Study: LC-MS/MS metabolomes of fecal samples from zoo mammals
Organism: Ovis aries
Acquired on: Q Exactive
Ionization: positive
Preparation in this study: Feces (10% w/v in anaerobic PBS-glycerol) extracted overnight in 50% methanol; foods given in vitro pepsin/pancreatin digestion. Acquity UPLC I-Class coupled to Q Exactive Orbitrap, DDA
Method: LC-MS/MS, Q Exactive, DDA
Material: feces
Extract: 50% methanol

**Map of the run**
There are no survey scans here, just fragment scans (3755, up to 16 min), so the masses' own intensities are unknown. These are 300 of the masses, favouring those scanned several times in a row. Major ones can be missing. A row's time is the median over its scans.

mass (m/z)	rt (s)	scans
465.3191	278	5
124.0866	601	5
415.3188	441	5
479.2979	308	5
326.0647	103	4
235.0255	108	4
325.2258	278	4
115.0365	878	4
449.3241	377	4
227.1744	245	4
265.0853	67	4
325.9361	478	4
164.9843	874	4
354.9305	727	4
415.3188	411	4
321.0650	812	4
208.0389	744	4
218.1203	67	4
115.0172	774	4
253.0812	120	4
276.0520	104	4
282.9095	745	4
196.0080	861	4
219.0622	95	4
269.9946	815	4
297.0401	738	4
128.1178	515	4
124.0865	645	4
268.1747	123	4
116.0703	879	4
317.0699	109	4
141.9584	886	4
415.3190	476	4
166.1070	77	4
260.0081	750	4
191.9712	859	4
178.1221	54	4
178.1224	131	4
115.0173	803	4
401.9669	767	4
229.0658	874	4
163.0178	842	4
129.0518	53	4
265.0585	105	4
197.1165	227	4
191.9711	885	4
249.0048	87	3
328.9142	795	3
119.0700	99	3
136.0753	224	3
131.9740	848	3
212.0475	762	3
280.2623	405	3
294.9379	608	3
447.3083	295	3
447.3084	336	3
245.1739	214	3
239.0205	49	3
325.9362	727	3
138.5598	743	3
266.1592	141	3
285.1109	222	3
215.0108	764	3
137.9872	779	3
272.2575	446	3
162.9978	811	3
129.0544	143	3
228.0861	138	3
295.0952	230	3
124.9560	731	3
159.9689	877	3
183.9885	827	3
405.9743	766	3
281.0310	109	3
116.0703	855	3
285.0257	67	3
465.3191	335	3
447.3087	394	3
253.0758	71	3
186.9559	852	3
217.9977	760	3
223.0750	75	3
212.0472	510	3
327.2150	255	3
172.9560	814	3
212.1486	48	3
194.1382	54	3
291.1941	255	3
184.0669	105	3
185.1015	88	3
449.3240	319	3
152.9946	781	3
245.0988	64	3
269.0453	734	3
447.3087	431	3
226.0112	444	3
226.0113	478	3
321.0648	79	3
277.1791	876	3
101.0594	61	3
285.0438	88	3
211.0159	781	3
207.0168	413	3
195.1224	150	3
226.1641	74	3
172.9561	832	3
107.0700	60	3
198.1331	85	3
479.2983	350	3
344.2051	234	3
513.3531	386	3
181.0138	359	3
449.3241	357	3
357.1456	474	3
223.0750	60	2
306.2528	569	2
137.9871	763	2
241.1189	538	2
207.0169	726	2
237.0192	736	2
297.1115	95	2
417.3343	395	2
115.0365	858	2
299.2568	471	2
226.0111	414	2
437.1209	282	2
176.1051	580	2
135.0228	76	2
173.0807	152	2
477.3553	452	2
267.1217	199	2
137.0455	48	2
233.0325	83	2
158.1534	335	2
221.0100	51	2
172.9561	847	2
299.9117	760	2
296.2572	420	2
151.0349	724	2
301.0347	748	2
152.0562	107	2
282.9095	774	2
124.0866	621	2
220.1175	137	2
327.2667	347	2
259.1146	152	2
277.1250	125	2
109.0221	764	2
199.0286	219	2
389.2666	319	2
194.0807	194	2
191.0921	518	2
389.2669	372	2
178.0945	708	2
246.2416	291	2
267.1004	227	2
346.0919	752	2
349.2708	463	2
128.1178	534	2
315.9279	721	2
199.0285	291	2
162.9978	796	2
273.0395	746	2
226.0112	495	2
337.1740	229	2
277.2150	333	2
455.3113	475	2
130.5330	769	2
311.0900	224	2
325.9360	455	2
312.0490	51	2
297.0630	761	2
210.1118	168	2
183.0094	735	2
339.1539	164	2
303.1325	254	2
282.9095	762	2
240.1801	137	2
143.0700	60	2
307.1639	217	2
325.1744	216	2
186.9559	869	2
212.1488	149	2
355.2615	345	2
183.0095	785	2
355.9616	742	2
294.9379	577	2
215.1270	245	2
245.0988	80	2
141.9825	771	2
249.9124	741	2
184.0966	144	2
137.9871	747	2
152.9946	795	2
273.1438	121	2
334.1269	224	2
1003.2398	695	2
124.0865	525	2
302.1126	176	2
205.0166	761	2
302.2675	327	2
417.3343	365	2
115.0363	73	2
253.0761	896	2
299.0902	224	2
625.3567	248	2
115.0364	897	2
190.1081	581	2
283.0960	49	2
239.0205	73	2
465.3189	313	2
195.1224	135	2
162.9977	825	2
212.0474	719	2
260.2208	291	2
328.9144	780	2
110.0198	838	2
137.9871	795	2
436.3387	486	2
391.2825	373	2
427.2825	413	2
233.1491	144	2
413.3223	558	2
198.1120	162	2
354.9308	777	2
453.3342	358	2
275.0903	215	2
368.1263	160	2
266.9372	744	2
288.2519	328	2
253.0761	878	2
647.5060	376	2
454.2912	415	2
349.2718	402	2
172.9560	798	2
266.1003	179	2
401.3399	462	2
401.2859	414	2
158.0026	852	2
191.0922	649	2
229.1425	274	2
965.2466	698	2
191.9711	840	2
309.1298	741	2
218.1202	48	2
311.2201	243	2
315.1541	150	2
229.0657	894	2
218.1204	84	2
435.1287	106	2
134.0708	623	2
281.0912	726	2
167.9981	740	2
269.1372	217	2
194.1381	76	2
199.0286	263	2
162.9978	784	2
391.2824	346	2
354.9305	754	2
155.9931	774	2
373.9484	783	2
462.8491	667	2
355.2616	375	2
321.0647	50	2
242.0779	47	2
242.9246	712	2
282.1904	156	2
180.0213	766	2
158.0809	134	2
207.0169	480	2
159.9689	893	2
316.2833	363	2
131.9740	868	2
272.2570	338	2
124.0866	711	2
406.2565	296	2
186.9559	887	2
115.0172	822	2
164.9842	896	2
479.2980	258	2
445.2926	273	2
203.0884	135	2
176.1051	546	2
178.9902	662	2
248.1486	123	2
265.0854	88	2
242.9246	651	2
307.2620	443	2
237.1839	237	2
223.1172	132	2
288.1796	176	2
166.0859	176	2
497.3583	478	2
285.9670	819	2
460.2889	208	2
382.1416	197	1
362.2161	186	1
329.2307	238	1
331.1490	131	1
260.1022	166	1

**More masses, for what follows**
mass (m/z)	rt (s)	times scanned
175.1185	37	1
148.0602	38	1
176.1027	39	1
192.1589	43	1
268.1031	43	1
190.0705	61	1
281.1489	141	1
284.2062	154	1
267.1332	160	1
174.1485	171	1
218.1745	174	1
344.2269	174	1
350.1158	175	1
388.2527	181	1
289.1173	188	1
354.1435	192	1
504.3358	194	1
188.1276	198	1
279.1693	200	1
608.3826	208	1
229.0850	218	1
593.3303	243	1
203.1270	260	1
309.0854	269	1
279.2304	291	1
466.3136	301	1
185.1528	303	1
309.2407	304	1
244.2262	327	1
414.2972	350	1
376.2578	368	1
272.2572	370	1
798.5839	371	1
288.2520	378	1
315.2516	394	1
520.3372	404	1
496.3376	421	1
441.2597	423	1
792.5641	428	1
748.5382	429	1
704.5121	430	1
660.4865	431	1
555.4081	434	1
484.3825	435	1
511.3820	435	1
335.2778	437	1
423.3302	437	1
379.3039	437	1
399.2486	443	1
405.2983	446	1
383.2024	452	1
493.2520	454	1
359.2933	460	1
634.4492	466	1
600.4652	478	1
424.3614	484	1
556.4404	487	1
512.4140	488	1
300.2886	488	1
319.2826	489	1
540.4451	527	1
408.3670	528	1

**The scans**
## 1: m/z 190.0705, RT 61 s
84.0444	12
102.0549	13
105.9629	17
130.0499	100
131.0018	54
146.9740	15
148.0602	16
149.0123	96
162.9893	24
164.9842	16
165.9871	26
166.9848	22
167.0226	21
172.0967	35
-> [M+H]+ of C7H11NO5; a weak lead is N-acetyl-dl-glutamic acid, CC(=O)NC(CCC(=O)O)C(=O)O or something close to it.

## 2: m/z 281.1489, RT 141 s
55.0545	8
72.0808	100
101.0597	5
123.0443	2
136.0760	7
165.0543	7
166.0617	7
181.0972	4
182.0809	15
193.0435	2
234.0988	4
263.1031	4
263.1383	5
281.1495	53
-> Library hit: Val-Tyr; C14H20N2O4; [M+H]+; Oc1ccc(CC(NC(=O)C(N)C(C)C)C(=O)O)cc1. Class: Organic acids and derivatives > Carboxylic acids and derivatives.
Peak formulas, by exact mass:
  281.1495: C14H21N2O4+ (precursor)
  182.0809: C9H12NO3+ (*NC(Cc1ccc(O)cc1)C(=O)O)
  165.0543: C9H9O3+ (*C(Cc1ccc(O)cc1)C(=O)O)
  136.0760: C8H10NO+ tyrosine immonium
  123.0443: C7H7O2+ (loss of C7H14N2O2)
  72.0808: C4H10N+ valine immonium
  55.0545: C4H7+

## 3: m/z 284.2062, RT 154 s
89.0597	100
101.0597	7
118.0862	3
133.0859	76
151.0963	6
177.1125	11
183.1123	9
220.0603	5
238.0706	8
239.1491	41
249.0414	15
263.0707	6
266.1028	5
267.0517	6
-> [M+NH4]+ of C12H26O6; best candidate, uncertain: 3,6,9,12,15-Pentaoxaheptadecan-1-ol, CCOCCOCCOCCOCCOCCO. Class: Organooxygen compounds.
Peak formulas, by exact mass:
  239.1491: C10H23O6+ (loss of C2H7N)
  151.0963: C6H15O4+ (loss of C6H15NO2)
  133.0859: C6H13O3+
  101.0597: C5H9O2+
  89.0597: C4H9O2+
Structure candidates for C12H26O6 [M+NH4]+, most likely first:
  3,6,9,12,15-Pentaoxaheptadecan-1-ol, CCOCCOCCOCCOCCOCCO (51%)
  not listed (49%)

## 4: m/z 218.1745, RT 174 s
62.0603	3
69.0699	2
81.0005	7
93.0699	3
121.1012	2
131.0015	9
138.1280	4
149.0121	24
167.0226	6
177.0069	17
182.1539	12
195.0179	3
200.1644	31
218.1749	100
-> [M+H]+ of C11H23NO3; best candidate, uncertain: 9-(2-hydroxyethylamino)nonanoic acid, O=C(O)CCCCCCCCNCCO.

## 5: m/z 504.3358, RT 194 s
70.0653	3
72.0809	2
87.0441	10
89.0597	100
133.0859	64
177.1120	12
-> [M+NH4]+ of C22H46O11; best candidate, uncertain: CCOCCOCCOCCOCCOCCOCCOCCOCCOCCOCCO. Class: Organooxygen compounds.
Peak formulas, by exact mass:
  177.1120: C8H17O4+
  133.0859: C6H13O3+
  89.0597: C4H9O2+
  87.0441: C4H7O2+
Structure candidates for C22H46O11 [M+NH4]+, most likely first:
  CCOCCOCCOCCOCCOCCOCCOCCOCCOCCOCCO (62%)
  OCCOCCOCCOCCOCCCCOCCOCCOCCOCCOCCO (3%)
  not listed (35%)

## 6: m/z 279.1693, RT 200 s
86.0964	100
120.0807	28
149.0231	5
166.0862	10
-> [M+H]+ of C15H22N2O3; a weak lead is H-Leu-Phe-OH, CC(C)CC(N)C(=O)NC(Cc1ccccc1)C(=O)O or something close to it. Class: Carboxylic acids and derivatives.
Peak formulas, by exact mass:
  166.0862: C9H12NO2+ (loss of C6H11NO)
  149.0231: C8H5O3+ (loss of C7H18N2)
  120.0807: C8H10N+ (loss of C7H13NO3)
  86.0964: C5H12N+ (loss of C10H11NO3)

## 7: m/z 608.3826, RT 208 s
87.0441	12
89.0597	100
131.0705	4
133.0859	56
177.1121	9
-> C26H54O14, [M+NH4]+: HO-PEG13-OH or an isomer (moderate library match). OCCOCCOCCOCCOCCOCCOCCOCCOCCOCCOCCOCCOCCO.
Peak formulas, by exact mass:
  177.1121: C8H17O4+
  133.0859: C6H13O3+
  89.0597: C4H9O2+
  87.0441: C4H7O2+

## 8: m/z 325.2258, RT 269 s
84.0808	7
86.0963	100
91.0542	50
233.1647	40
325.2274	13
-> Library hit: Denatonium; C21H29N2O; [M]+; CC[N+](CC)(CC(=O)Nc1c(C)cccc1C)Cc1ccccc1. Isomers are not excluded. Class: Organic acids and derivatives / Carboxylic acids and derivatives.
Peak formulas, by exact mass:
  325.2274: C21H29N2O+ (precursor)
  233.1647: C14H21N2O+ (loss of C7H8)
  91.0542: C7H7+ benzyl/tropylium
  86.0963: C5H12N+
  84.0808: C5H10N+

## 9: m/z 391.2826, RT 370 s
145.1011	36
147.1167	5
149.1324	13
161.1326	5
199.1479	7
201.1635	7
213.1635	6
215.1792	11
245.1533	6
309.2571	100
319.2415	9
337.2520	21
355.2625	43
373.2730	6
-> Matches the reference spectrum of 12-Ketolithocholic acid. Formula C24H38O4, ion [M+H]+, structure CC(CCC(=O)O)C1CCC2C3CCC4CC(O)CCC4(C)C3CC(=O)C12C. Belongs to Lipids and lipid-like molecules / Steroids and steroid derivatives.
Peak formulas, by exact mass:
  373.2730: C24H37O3+ (loss of H2O)
  355.2625: C24H35O2+ (loss of 2 H2O)
  337.2520: C24H33O+ (loss of 3 H2O)
  319.2415: C24H31+
  309.2571: C23H33+
  245.1533: C16H21O2+ (loss of C8H18O2)
  215.1792: C16H23+ (loss of C8H16O4)
  213.1635: C16H21+ (loss of C8H18O4)
  201.1635: C15H21+ (loss of C9H18O4)
  199.1479: C15H19+ (loss of C9H20O4)
  161.1326: C12H17+
  149.1324: C11H17+
  147.1167: C11H15+
  145.1011: C11H13+

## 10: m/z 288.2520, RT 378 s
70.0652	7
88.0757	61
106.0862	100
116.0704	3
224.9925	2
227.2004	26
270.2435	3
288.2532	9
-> Level 2: Lauryl diethanolamide | C16H33NO3 | [M+H]+ | CCCCCCCCCCCC(=O)N(CCO)CCO Branching and double-bond position are not determined by this spectrum. Belongs to Lipids and lipid-like molecules > Fatty Acyls.
Peak formulas, by exact mass:
  288.2532: C16H34NO3+ (precursor)
  270.2435: C16H32NO2+ (loss of H2O)
  227.2004: C14H27O2+ (loss of C2H7NO)
  106.0862: C4H12NO2+ (loss of C12H22O)
  88.0757: C4H10NO+
  70.0652: C4H8N+

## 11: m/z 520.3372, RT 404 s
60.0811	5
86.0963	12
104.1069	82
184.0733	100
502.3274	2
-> Fragments are those of a lysophosphatidylcholine. Mass fits LPC 18:2, C26H50NO7P, as [M+H]+. Double-bond position and branching are not determined.
Peak formulas, by exact mass:
  184.0733: C5H15NO4P+
  104.1069: C5H14NO+
  86.0963: C5H12N+
  60.0811: C3H10N+

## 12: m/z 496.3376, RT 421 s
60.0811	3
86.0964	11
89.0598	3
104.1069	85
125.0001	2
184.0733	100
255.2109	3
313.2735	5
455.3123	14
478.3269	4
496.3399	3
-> Lipid: LPC 16:0 (C24H50NO7P, [M+H]+).
Peak formulas, by exact mass:
  496.3399: C24H51NO7P+ (precursor)
  455.3123: C22H48O7P+ (loss of C2H3N)
  313.2735: C19H37O3+ (loss of C5H14NO4P)
  184.0733: C5H15NO4P+
  104.1069: C5H14NO+
  86.0964: C5H12N+

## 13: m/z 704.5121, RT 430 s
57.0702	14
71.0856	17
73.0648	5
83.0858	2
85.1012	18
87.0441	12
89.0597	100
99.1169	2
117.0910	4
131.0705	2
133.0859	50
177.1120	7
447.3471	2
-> [M+NH4]+ of C34H70O13; a weak lead is CCCCCCCCCCOCCOCCOCCOCCOCCOCCOCCOCCOCCOCCOCCOCCO or something close to it. Class: Organooxygen compounds.
Peak formulas, by exact mass:
  177.1120: C8H17O4+
  133.0859: C6H13O3+
  117.0910: C6H13O2+
  89.0597: C4H9O2+
  87.0441: C4H7O2+
  85.1012: C6H13+
  73.0648: C4H9O+
  71.0856: C5H11+
  57.0702: C4H9+

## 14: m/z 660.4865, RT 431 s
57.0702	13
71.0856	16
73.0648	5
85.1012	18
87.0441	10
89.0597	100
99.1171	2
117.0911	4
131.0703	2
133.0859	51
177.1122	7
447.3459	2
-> [M+NH4]+ of C32H66O12; a weak lead is CCCCCCCCCCOCCOCCOCCOCCOCCOCCOCCOCCOCCOCCOCCO or something close to it. Class: Organooxygen compounds.
Peak formulas, by exact mass:
  177.1122: C8H17O4+
  133.0859: C6H13O3+
  117.0911: C6H13O2+
  89.0597: C4H9O2+
  87.0441: C4H7O2+
  85.1012: C6H13+
  73.0648: C4H9O+
  71.0856: C5H11+
  57.0702: C4H9+

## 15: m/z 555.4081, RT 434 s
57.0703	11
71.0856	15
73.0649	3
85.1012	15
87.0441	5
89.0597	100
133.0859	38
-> [M+H]+ of C28H58O10; a weak lead is CCCCCCCCCCOCCOCCOCCOCCOCCOCCOCCOCCOCCO or something close to it. Class: Organooxygen compounds.
Peak formulas, by exact mass:
  133.0859: C6H13O3+
  89.0597: C4H9O2+
  87.0441: C4H7O2+
  85.1012: C6H13+
  71.0856: C5H11+
  57.0703: C4H9+

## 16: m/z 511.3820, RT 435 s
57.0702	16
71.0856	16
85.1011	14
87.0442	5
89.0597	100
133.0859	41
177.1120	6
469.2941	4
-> [M+H]+ of C26H54O9; a weak lead is CCCCCCCCCCOCCOCCOCCOCCOCCOCCOCCOCCO or something close to it. Class: Organooxygen compounds.
Peak formulas, by exact mass:
  177.1120: C8H17O4+
  133.0859: C6H13O3+
  89.0597: C4H9O2+
  87.0442: C4H7O2+
  85.1011: C6H13+
  71.0856: C5H11+
  57.0702: C4H9+

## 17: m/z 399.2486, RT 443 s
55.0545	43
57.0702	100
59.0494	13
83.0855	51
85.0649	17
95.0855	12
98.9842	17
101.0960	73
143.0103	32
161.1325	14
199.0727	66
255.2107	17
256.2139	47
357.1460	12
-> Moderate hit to Tri(butoxyethyl)phosphate, CCCCOCCOP(=O)(OCCOCCCC)OCCOCCCC; C18H39O7P as [M+H]+. The formula is firmer than the structure. (Organic phosphoric acids and derivatives).
Peak formulas, by exact mass:
  199.0727: C6H16O5P+
  143.0103: C2H8O5P+
  101.0960: C6H13O+
  98.9842: H4O4P+
  83.0855: C6H11+
  59.0494: C3H7O+
  57.0702: C4H9+
  55.0545: C4H7+

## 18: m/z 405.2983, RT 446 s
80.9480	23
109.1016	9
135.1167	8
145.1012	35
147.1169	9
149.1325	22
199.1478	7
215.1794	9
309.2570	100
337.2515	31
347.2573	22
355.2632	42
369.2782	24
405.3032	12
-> [M+H]+ of C25H40O4. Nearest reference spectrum methyl (3alpha)-3-hydroxy-12-oxocholan-24-oate, C1CC(C(C)CCC(=O)OC)C2(C)C(=O)CC3C(CCC4CC(O)CCC43C)C12; the fit is partial, so an isomer is as likely. (Lipids and lipid-like molecules > Steroids and steroid derivatives).
Peak formulas, by exact mass:
  405.3032: C25H41O4+ (precursor)
  369.2782: C25H37O2+ (loss of 2 H2O)
  355.2632: C24H35O2+
  337.2515: C24H33O+
  309.2570: C23H33+
  215.1794: C16H23+ (loss of C9H18O4)
  199.1478: C15H19+
  149.1325: C11H17+
  147.1169: C11H15+
  145.1012: C11H13+
  135.1167: C10H15+
  109.1016: C8H13+

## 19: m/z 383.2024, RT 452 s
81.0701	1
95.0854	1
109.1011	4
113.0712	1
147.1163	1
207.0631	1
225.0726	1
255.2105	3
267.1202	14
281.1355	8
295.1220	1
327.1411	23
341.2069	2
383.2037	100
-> [M+Na]+ of C18H32O7, probably Tributyl citrate, CCCCOC(=O)CC(O)(CC(=O)OCCCC)C(=O)OCCCC. Class: Carboxylic acids and derivatives.
Peak formulas, by exact mass:
  383.2037: C18H32NaO7+ (precursor)
  327.1411: C14H24NaO7+ (loss of C4H8)
  281.1355: C13H22NaO5+ (loss of C5H10O2)
  267.1202: C12H20NaO5+ (loss of C6H12O2)
  225.0726: C9H14NaO5+ (loss of C9H18O2)
  207.0631: C9H12NaO4+ (loss of C9H20O3)
  147.1163: C11H15+
  109.1011: C8H13+
  95.0854: C7H11+
  81.0701: C6H9+
Structure candidates for C18H32O7 [M+Na]+, most likely first:
  Tributyl citrate, CCCCOC(=O)CC(O)(CC(=O)OCCCC)C(=O)OCCCC (85%)
  tris(2-methylpropyl) 2-hydroxypropane-1,2,3-tricarboxylate, CC(C)COC(=O)CC(O)(CC(=O)OCC(C)C)C(=O)OCC(C)C (6%)
  not listed (9%)

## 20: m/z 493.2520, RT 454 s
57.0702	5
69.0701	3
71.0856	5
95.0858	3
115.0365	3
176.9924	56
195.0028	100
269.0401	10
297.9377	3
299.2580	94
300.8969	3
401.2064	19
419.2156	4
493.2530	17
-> [M+Na]+ of LPG 15:0, C21H43O9P.
Peak formulas, by exact mass:
  493.2530: C21H43NaO9P+ (precursor)
  401.2064: C18H35NaO6P+ (loss of C3H8O3)
  299.2580: C18H35O3+ (loss of C3H8NaO6P)
  269.0401: C6H15NaO8P+
  195.0028: C3H9NaO6P+
  176.9924: C3H7NaO5P+
  71.0856: C5H11+
  57.0702: C4H9+

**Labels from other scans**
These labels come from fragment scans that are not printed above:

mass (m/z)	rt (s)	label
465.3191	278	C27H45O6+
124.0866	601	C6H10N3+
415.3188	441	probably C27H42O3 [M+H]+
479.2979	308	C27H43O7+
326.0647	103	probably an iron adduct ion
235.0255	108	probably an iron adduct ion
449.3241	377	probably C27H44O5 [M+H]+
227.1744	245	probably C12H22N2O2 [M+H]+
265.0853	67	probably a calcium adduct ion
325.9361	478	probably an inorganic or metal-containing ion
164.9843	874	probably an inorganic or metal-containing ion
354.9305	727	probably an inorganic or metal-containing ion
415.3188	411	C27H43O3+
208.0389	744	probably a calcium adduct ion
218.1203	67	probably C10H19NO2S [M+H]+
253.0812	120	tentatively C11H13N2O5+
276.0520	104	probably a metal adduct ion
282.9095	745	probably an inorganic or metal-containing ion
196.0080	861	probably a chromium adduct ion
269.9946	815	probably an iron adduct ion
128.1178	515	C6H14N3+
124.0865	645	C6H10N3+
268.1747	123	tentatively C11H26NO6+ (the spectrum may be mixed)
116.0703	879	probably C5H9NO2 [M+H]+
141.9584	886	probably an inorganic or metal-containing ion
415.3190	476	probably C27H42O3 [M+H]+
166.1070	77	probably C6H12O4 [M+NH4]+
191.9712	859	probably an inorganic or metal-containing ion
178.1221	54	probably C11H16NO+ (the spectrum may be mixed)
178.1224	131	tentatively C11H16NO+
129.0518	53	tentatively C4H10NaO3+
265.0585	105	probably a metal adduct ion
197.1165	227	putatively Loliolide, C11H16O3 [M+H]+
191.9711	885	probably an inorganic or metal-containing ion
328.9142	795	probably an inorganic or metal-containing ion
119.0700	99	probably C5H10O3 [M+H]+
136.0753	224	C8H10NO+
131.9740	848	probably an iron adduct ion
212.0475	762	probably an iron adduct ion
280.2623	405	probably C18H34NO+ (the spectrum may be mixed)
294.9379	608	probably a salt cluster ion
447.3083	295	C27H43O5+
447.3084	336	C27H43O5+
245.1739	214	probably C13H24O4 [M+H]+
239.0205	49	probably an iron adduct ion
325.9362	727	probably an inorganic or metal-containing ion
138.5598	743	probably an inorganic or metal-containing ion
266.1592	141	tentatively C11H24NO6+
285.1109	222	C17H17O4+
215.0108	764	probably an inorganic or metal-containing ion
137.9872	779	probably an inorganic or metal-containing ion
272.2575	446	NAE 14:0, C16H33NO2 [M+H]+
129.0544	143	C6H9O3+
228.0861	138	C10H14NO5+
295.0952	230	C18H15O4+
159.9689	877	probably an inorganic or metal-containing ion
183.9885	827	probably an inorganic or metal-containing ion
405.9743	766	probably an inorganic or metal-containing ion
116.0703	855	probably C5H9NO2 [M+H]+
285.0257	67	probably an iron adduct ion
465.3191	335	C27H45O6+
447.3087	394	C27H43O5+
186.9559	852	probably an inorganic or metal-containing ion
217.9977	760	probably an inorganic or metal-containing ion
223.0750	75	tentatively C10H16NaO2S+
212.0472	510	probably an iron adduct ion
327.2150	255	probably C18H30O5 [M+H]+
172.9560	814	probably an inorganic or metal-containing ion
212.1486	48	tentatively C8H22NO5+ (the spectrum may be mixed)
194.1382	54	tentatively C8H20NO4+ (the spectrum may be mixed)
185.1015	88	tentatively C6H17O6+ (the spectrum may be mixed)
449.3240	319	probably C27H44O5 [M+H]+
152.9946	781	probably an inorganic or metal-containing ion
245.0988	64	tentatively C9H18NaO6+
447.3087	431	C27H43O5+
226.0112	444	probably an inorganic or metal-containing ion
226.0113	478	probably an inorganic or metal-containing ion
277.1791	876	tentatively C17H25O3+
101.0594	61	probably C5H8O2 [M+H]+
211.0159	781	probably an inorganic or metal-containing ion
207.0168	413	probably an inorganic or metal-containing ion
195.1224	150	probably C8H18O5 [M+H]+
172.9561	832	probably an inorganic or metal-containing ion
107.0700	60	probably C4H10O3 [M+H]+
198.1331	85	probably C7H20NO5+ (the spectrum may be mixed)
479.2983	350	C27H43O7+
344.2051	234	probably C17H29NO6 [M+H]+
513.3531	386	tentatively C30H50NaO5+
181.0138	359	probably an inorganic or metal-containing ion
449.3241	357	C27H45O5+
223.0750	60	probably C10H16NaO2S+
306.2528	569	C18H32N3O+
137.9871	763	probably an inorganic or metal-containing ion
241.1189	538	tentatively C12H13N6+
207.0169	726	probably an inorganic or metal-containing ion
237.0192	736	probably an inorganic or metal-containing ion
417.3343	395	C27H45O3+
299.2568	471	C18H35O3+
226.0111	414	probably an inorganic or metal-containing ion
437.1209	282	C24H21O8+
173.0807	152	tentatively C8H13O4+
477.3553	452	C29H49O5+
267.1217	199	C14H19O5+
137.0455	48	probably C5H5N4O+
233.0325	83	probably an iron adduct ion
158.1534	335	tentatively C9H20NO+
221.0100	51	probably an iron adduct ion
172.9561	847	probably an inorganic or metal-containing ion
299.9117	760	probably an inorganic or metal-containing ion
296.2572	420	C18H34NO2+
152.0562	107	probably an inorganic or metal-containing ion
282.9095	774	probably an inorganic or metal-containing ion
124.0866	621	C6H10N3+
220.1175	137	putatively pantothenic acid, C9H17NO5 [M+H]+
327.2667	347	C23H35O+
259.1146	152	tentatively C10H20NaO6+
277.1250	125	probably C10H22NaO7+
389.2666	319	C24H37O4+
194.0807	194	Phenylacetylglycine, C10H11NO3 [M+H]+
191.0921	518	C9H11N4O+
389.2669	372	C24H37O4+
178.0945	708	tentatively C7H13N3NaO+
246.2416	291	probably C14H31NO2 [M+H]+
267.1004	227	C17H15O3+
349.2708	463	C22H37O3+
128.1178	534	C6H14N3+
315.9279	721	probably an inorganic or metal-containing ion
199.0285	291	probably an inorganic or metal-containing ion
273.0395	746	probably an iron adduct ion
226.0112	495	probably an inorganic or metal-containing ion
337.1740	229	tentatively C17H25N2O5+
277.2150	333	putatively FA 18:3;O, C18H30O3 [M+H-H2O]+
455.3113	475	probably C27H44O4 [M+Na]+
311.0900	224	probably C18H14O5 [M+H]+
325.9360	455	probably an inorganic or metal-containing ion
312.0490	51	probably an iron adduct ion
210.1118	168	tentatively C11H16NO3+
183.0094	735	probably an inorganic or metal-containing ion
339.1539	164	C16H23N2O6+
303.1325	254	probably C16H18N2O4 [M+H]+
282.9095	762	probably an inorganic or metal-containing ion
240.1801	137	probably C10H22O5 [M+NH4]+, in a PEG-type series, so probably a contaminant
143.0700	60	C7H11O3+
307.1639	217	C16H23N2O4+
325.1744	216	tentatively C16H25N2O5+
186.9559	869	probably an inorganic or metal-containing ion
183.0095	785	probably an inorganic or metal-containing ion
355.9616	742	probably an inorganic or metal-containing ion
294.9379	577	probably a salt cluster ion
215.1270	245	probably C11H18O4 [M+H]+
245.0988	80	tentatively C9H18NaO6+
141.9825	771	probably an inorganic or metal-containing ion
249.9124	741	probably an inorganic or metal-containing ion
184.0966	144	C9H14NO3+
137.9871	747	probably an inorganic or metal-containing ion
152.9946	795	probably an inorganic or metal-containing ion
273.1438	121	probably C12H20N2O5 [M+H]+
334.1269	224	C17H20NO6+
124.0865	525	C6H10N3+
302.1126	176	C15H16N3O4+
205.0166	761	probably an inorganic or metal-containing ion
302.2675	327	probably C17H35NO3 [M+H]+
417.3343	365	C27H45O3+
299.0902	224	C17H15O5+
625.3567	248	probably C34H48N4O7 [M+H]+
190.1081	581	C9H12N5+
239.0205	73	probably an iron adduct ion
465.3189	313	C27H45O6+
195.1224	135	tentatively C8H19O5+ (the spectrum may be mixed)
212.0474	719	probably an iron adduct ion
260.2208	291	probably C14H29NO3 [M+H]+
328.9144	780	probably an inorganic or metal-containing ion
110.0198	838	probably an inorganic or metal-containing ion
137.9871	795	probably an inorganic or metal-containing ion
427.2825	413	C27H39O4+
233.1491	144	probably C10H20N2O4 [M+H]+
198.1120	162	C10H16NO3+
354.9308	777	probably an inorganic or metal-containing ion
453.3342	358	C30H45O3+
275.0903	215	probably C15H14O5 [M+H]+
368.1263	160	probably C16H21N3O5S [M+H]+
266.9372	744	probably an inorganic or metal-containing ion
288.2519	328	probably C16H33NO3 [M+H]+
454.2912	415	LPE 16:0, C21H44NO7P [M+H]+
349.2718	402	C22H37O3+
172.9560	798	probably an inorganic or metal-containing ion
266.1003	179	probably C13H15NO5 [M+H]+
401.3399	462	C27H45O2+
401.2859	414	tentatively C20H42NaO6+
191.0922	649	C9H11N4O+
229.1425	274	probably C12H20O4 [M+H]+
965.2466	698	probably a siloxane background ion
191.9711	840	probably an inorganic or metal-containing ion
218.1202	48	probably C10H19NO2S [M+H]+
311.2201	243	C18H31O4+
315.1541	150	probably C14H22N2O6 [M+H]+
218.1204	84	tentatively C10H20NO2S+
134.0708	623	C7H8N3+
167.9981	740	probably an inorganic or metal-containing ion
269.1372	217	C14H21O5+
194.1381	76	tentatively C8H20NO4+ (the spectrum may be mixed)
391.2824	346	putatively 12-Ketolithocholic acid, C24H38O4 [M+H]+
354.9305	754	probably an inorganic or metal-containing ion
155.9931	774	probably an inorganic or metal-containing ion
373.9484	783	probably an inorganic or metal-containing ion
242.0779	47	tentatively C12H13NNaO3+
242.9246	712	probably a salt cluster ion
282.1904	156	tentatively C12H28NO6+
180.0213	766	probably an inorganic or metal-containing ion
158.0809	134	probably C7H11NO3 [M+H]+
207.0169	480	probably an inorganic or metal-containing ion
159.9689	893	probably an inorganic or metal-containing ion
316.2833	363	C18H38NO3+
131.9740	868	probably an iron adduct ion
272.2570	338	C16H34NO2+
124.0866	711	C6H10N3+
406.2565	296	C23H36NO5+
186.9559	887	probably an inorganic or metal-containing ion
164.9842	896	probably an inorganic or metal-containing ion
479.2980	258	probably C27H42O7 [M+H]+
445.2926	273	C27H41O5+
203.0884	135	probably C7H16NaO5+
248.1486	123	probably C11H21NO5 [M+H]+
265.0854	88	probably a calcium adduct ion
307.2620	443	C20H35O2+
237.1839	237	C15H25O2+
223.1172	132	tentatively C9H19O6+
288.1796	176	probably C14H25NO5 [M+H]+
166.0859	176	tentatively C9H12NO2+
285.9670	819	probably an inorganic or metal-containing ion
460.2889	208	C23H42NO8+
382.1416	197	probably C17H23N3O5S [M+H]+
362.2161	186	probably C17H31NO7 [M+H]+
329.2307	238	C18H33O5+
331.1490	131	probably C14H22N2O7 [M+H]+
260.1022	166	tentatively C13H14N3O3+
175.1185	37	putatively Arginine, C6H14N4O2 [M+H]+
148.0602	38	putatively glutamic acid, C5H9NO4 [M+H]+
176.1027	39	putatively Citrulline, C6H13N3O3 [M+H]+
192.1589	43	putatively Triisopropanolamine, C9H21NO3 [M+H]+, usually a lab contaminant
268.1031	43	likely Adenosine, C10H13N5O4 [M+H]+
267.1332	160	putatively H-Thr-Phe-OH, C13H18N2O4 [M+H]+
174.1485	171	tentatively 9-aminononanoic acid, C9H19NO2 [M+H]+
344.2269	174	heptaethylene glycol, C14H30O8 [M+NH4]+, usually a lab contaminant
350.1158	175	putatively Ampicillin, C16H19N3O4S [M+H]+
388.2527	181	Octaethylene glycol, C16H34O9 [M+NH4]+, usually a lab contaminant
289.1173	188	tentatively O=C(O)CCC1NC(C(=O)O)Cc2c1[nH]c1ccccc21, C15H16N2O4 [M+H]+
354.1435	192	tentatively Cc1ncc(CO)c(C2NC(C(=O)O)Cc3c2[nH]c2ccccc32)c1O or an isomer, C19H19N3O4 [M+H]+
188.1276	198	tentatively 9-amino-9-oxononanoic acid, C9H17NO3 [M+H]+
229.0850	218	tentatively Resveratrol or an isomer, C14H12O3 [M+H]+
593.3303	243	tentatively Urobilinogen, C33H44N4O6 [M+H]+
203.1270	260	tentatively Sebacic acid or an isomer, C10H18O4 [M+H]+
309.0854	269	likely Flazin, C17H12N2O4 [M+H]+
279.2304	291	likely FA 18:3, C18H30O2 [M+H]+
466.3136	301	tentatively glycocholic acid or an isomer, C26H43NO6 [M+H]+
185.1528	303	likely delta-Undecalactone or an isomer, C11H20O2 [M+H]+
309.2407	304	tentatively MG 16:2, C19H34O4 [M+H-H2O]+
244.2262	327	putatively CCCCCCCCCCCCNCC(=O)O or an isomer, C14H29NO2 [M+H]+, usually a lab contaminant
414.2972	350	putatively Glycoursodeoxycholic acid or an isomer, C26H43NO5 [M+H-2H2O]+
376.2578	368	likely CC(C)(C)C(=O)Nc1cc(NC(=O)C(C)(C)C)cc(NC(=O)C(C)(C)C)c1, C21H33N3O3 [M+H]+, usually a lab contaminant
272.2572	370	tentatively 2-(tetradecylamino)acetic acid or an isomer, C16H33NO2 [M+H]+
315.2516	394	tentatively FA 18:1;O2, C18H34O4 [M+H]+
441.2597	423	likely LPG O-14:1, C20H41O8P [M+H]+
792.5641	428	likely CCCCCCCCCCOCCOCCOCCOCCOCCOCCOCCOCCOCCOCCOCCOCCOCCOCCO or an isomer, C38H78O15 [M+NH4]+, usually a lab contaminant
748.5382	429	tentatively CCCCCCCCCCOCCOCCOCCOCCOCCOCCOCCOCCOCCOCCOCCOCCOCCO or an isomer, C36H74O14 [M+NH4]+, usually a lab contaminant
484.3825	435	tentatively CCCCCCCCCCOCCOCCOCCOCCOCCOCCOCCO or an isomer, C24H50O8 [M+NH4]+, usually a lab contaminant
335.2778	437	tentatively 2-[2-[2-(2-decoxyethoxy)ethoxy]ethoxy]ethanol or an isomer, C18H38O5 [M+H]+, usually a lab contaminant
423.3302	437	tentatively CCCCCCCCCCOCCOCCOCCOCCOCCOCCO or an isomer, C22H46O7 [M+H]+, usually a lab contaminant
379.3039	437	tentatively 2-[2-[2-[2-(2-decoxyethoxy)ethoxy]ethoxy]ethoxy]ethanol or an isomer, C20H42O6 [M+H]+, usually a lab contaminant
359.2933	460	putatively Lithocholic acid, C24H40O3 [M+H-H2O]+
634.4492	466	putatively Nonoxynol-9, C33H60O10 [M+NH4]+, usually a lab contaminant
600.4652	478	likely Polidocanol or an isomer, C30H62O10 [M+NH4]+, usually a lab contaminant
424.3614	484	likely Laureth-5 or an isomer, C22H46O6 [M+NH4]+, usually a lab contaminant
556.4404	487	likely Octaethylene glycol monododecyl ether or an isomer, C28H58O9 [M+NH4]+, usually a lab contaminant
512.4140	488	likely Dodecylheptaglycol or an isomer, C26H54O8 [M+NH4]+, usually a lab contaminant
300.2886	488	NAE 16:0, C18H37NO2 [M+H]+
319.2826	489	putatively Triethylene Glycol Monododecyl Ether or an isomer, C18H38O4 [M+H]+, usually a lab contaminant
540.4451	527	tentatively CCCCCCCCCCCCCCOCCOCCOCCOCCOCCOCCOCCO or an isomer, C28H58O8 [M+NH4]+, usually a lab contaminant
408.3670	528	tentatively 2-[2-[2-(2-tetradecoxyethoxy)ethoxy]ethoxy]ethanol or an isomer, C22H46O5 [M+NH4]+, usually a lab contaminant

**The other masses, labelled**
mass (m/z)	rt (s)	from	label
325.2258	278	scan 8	putatively Denatonium, C21H29N2O [M]+, usually a lab contaminant
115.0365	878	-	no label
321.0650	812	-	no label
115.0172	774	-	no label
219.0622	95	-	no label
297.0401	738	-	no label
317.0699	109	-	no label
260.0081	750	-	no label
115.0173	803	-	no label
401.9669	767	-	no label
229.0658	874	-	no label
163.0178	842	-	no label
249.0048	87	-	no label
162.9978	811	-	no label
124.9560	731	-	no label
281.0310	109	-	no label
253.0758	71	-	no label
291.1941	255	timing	probably [M+H-2H2O]+ of the molecule that gives 327.2150 (C18H30O5)
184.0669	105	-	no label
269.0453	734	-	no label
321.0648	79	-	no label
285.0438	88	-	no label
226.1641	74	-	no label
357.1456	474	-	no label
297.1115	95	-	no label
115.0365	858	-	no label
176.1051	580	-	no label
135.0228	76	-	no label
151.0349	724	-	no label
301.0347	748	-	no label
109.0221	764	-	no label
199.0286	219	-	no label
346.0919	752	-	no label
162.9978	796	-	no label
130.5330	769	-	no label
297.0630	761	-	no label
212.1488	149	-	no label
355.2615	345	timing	probably [M+H-2H2O]+ of the molecule that gives 391.2824 (putatively 12-Ketolithocholic acid)
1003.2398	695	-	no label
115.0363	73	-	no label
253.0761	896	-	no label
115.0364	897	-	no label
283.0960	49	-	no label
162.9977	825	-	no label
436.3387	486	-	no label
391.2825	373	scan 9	putatively 12-Ketolithocholic acid, C24H38O4 [M+H]+
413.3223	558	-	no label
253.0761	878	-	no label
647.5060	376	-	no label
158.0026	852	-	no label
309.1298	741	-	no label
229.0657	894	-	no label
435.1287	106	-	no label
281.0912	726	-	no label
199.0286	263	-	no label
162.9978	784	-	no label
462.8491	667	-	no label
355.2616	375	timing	probably [M+H-2H2O]+ of the molecule that gives 391.2825 (putatively 12-Ketolithocholic acid)
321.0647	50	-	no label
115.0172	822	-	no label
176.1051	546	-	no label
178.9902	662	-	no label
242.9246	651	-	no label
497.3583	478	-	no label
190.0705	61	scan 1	tentatively N-acetyl-dl-glutamic acid or an isomer, C7H11NO5 [M+H]+
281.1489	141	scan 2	putatively Val-Tyr, C14H20N2O4 [M+H]+
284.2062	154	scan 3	tentatively 3,6,9,12,15-Pentaoxaheptadecan-1-ol, C12H26O6 [M+NH4]+, usually a lab contaminant
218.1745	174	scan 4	tentatively 9-(2-hydroxyethylamino)nonanoic acid, C11H23NO3 [M+H]+
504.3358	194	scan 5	tentatively CCOCCOCCOCCOCCOCCOCCOCCOCCOCCOCCO, C22H46O11 [M+NH4]+, usually a lab contaminant
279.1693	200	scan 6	tentatively H-Leu-Phe-OH or an isomer, C15H22N2O3 [M+H]+
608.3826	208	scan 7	tentatively HO-PEG13-OH or an isomer, C26H54O14 [M+NH4]+, usually a lab contaminant
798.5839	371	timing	probably [2M+NH4]+ of the molecule that gives 391.2825 (putatively 12-Ketolithocholic acid)
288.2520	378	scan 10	putatively Lauryl diethanolamide or an isomer, C16H33NO3 [M+H]+, usually a lab contaminant
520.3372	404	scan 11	LPC 18:2, C26H50NO7P [M+H]+
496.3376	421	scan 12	LPC 16:0, C24H50NO7P [M+H]+
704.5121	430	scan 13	tentatively CCCCCCCCCCOCCOCCOCCOCCOCCOCCOCCOCCOCCOCCOCCOCCO or an isomer, C34H70O13 [M+NH4]+, usually a lab contaminant
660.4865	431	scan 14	tentatively CCCCCCCCCCOCCOCCOCCOCCOCCOCCOCCOCCOCCOCCOCCO or an isomer, C32H66O12 [M+NH4]+, usually a lab contaminant
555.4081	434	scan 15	tentatively CCCCCCCCCCOCCOCCOCCOCCOCCOCCOCCOCCOCCO or an isomer, C28H58O10 [M+H]+, usually a lab contaminant
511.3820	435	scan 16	tentatively CCCCCCCCCCOCCOCCOCCOCCOCCOCCOCCOCCO or an isomer, C26H54O9 [M+H]+, usually a lab contaminant
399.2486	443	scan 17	tentatively Tri(butoxyethyl)phosphate or an isomer, C18H39O7P [M+H]+, usually a lab contaminant
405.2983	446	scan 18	tentatively methyl (3alpha)-3-hydroxy-12-oxocholan-24-oate or an isomer, C25H40O4 [M+H]+
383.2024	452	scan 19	likely Tributyl citrate, C18H32O7 [M+Na]+, usually a lab contaminant
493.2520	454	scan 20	LPG 15:0, C21H43O9P [M+Na]+

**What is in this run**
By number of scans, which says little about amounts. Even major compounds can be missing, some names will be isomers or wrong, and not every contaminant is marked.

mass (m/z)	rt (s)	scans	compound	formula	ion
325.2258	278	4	putatively Denatonium, usually a lab contaminant	C21H29N2O	[M]+
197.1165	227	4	putatively Loliolide	C11H16O3	[M+H]+
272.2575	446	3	NAE 14:0	C16H33NO2	[M+H]+
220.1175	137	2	putatively pantothenic acid	C9H17NO5	[M+H]+
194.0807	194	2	Phenylacetylglycine	C10H11NO3	[M+H]+
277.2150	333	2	putatively FA 18:3;O	C18H30O3	[M+H-H2O]+
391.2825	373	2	putatively 12-Ketolithocholic acid	C24H38O4	[M+H]+
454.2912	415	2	LPE 16:0	C21H44NO7P	[M+H]+
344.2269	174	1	heptaethylene glycol, usually a lab contaminant	C14H30O8	[M+NH4]+
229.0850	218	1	tentatively Resveratrol or an isomer	C14H12O3	[M+H]+
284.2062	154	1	tentatively 3,6,9,12,15-Pentaoxaheptadecan-1-ol, usually a lab contaminant	C12H26O6	[M+NH4]+
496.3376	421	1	LPC 16:0	C24H50NO7P	[M+H]+
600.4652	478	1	likely Polidocanol or an isomer, usually a lab contaminant	C30H62O10	[M+NH4]+
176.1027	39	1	putatively Citrulline	C6H13N3O3	[M+H]+
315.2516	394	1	tentatively FA 18:1;O2	C18H34O4	[M+H]+
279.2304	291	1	likely FA 18:3	C18H30O2	[M+H]+
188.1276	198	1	tentatively 9-amino-9-oxononanoic acid	C9H17NO3	[M+H]+
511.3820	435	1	tentatively CCCCCCCCCCOCCOCCOCCOCCOCCOCCOCCOCCO or an isomer, usually a lab contaminant	C26H54O9	[M+H]+
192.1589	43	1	putatively Triisopropanolamine, usually a lab contaminant	C9H21NO3	[M+H]+
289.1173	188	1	tentatively O=C(O)CCC1NC(C(=O)O)Cc2c1[nH]c1ccccc21	C15H16N2O4	[M+H]+
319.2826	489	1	putatively Triethylene Glycol Monododecyl Ether or an isomer, usually a lab contaminant	C18H38O4	[M+H]+
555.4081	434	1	tentatively CCCCCCCCCCOCCOCCOCCOCCOCCOCCOCCOCCOCCO or an isomer, usually a lab contaminant	C28H58O10	[M+H]+
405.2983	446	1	tentatively methyl (3alpha)-3-hydroxy-12-oxocholan-24-oate or an isomer	C25H40O4	[M+H]+
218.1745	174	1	tentatively 9-(2-hydroxyethylamino)nonanoic acid	C11H23NO3	[M+H]+
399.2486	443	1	tentatively Tri(butoxyethyl)phosphate or an isomer, usually a lab contaminant	C18H39O7P	[M+H]+
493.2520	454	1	LPG 15:0	C21H43O9P	[M+Na]+
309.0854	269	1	likely Flazin	C17H12N2O4	[M+H]+
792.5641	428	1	likely CCCCCCCCCCOCCOCCOCCOCCOCCOCCOCCOCCOCCOCCOCCOCCOCCOCCO or an isomer, usually a lab contaminant	C38H78O15	[M+NH4]+
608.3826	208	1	tentatively HO-PEG13-OH or an isomer, usually a lab contaminant	C26H54O14	[M+NH4]+
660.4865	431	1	tentatively CCCCCCCCCCOCCOCCOCCOCCOCCOCCOCCOCCOCCOCCOCCO or an isomer, usually a lab contaminant	C32H66O12	[M+NH4]+
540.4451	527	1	tentatively CCCCCCCCCCCCCCOCCOCCOCCOCCOCCOCCOCCO or an isomer, usually a lab contaminant	C28H58O8	[M+NH4]+
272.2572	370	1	tentatively 2-(tetradecylamino)acetic acid or an isomer	C16H33NO2	[M+H]+
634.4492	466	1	putatively Nonoxynol-9, usually a lab contaminant	C33H60O10	[M+NH4]+
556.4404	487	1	likely Octaethylene glycol monododecyl ether or an isomer, usually a lab contaminant	C28H58O9	[M+NH4]+
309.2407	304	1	tentatively MG 16:2	C19H34O4	[M+H-H2O]+
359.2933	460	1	putatively Lithocholic acid	C24H40O3	[M+H-H2O]+
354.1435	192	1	tentatively Cc1ncc(CO)c(C2NC(C(=O)O)Cc3c2[nH]c2ccccc32)c1O or an isomer	C19H19N3O4	[M+H]+
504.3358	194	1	tentatively CCOCCOCCOCCOCCOCCOCCOCCOCCOCCOCCO, usually a lab contaminant	C22H46O11	[M+NH4]+
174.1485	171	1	tentatively 9-aminononanoic acid	C9H19NO2	[M+H]+
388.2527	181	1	Octaethylene glycol, usually a lab contaminant	C16H34O9	[M+NH4]+
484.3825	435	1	tentatively CCCCCCCCCCOCCOCCOCCOCCOCCOCCOCCO or an isomer, usually a lab contaminant	C24H50O8	[M+NH4]+
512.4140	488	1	likely Dodecylheptaglycol or an isomer, usually a lab contaminant	C26H54O8	[M+NH4]+
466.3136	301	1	tentatively glycocholic acid or an isomer	C26H43NO6	[M+H]+
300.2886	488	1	NAE 16:0	C18H37NO2	[M+H]+
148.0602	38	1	putatively glutamic acid	C5H9NO4	[M+H]+
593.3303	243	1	tentatively Urobilinogen	C33H44N4O6	[M+H]+
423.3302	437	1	tentatively CCCCCCCCCCOCCOCCOCCOCCOCCOCCO or an isomer, usually a lab contaminant	C22H46O7	[M+H]+
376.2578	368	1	likely CC(C)(C)C(=O)Nc1cc(NC(=O)C(C)(C)C)cc(NC(=O)C(C)(C)C)c1, usually a lab contaminant	C21H33N3O3	[M+H]+
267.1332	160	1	putatively H-Thr-Phe-OH	C13H18N2O4	[M+H]+
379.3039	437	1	tentatively 2-[2-[2-[2-(2-decoxyethoxy)ethoxy]ethoxy]ethoxy]ethanol or an isomer, usually a lab contaminant	C20H42O6	[M+H]+
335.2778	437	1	tentatively 2-[2-[2-(2-decoxyethoxy)ethoxy]ethoxy]ethanol or an isomer, usually a lab contaminant	C18H38O5	[M+H]+
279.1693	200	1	tentatively H-Leu-Phe-OH or an isomer	C15H22N2O3	[M+H]+
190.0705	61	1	tentatively N-acetyl-dl-glutamic acid or an isomer	C7H11NO5	[M+H]+
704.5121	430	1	tentatively CCCCCCCCCCOCCOCCOCCOCCOCCOCCOCCOCCOCCOCCOCCOCCO or an isomer, usually a lab contaminant	C34H70O13	[M+NH4]+
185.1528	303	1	likely delta-Undecalactone or an isomer	C11H20O2	[M+H]+
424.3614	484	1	likely Laureth-5 or an isomer, usually a lab contaminant	C22H46O6	[M+NH4]+
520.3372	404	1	LPC 18:2	C26H50NO7P	[M+H]+
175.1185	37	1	putatively Arginine	C6H14N4O2	[M+H]+
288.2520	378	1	putatively Lauryl diethanolamide or an isomer, usually a lab contaminant	C16H33NO3	[M+H]+
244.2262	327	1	putatively CCCCCCCCCCCCNCC(=O)O or an isomer, usually a lab contaminant	C14H29NO2	[M+H]+
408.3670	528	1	tentatively 2-[2-[2-(2-tetradecoxyethoxy)ethoxy]ethoxy]ethanol or an isomer, usually a lab contaminant	C22H46O5	[M+NH4]+
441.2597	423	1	likely LPG O-14:1	C20H41O8P	[M+H]+
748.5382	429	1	tentatively CCCCCCCCCCOCCOCCOCCOCCOCCOCCOCCOCCOCCOCCOCCOCCOCCO or an isomer, usually a lab contaminant	C36H74O14	[M+NH4]+
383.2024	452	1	likely Tributyl citrate, usually a lab contaminant	C18H32O7	[M+Na]+
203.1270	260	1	tentatively Sebacic acid or an isomer	C10H18O4	[M+H]+
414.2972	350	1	putatively Glycoursodeoxycholic acid or an isomer	C26H43NO5	[M+H-2H2O]+
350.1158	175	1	putatively Ampicillin	C16H19N3O4S	[M+H]+
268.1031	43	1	likely Adenosine	C10H13N5O4	[M+H]+
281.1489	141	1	putatively Val-Tyr	C14H20N2O4	[M+H]+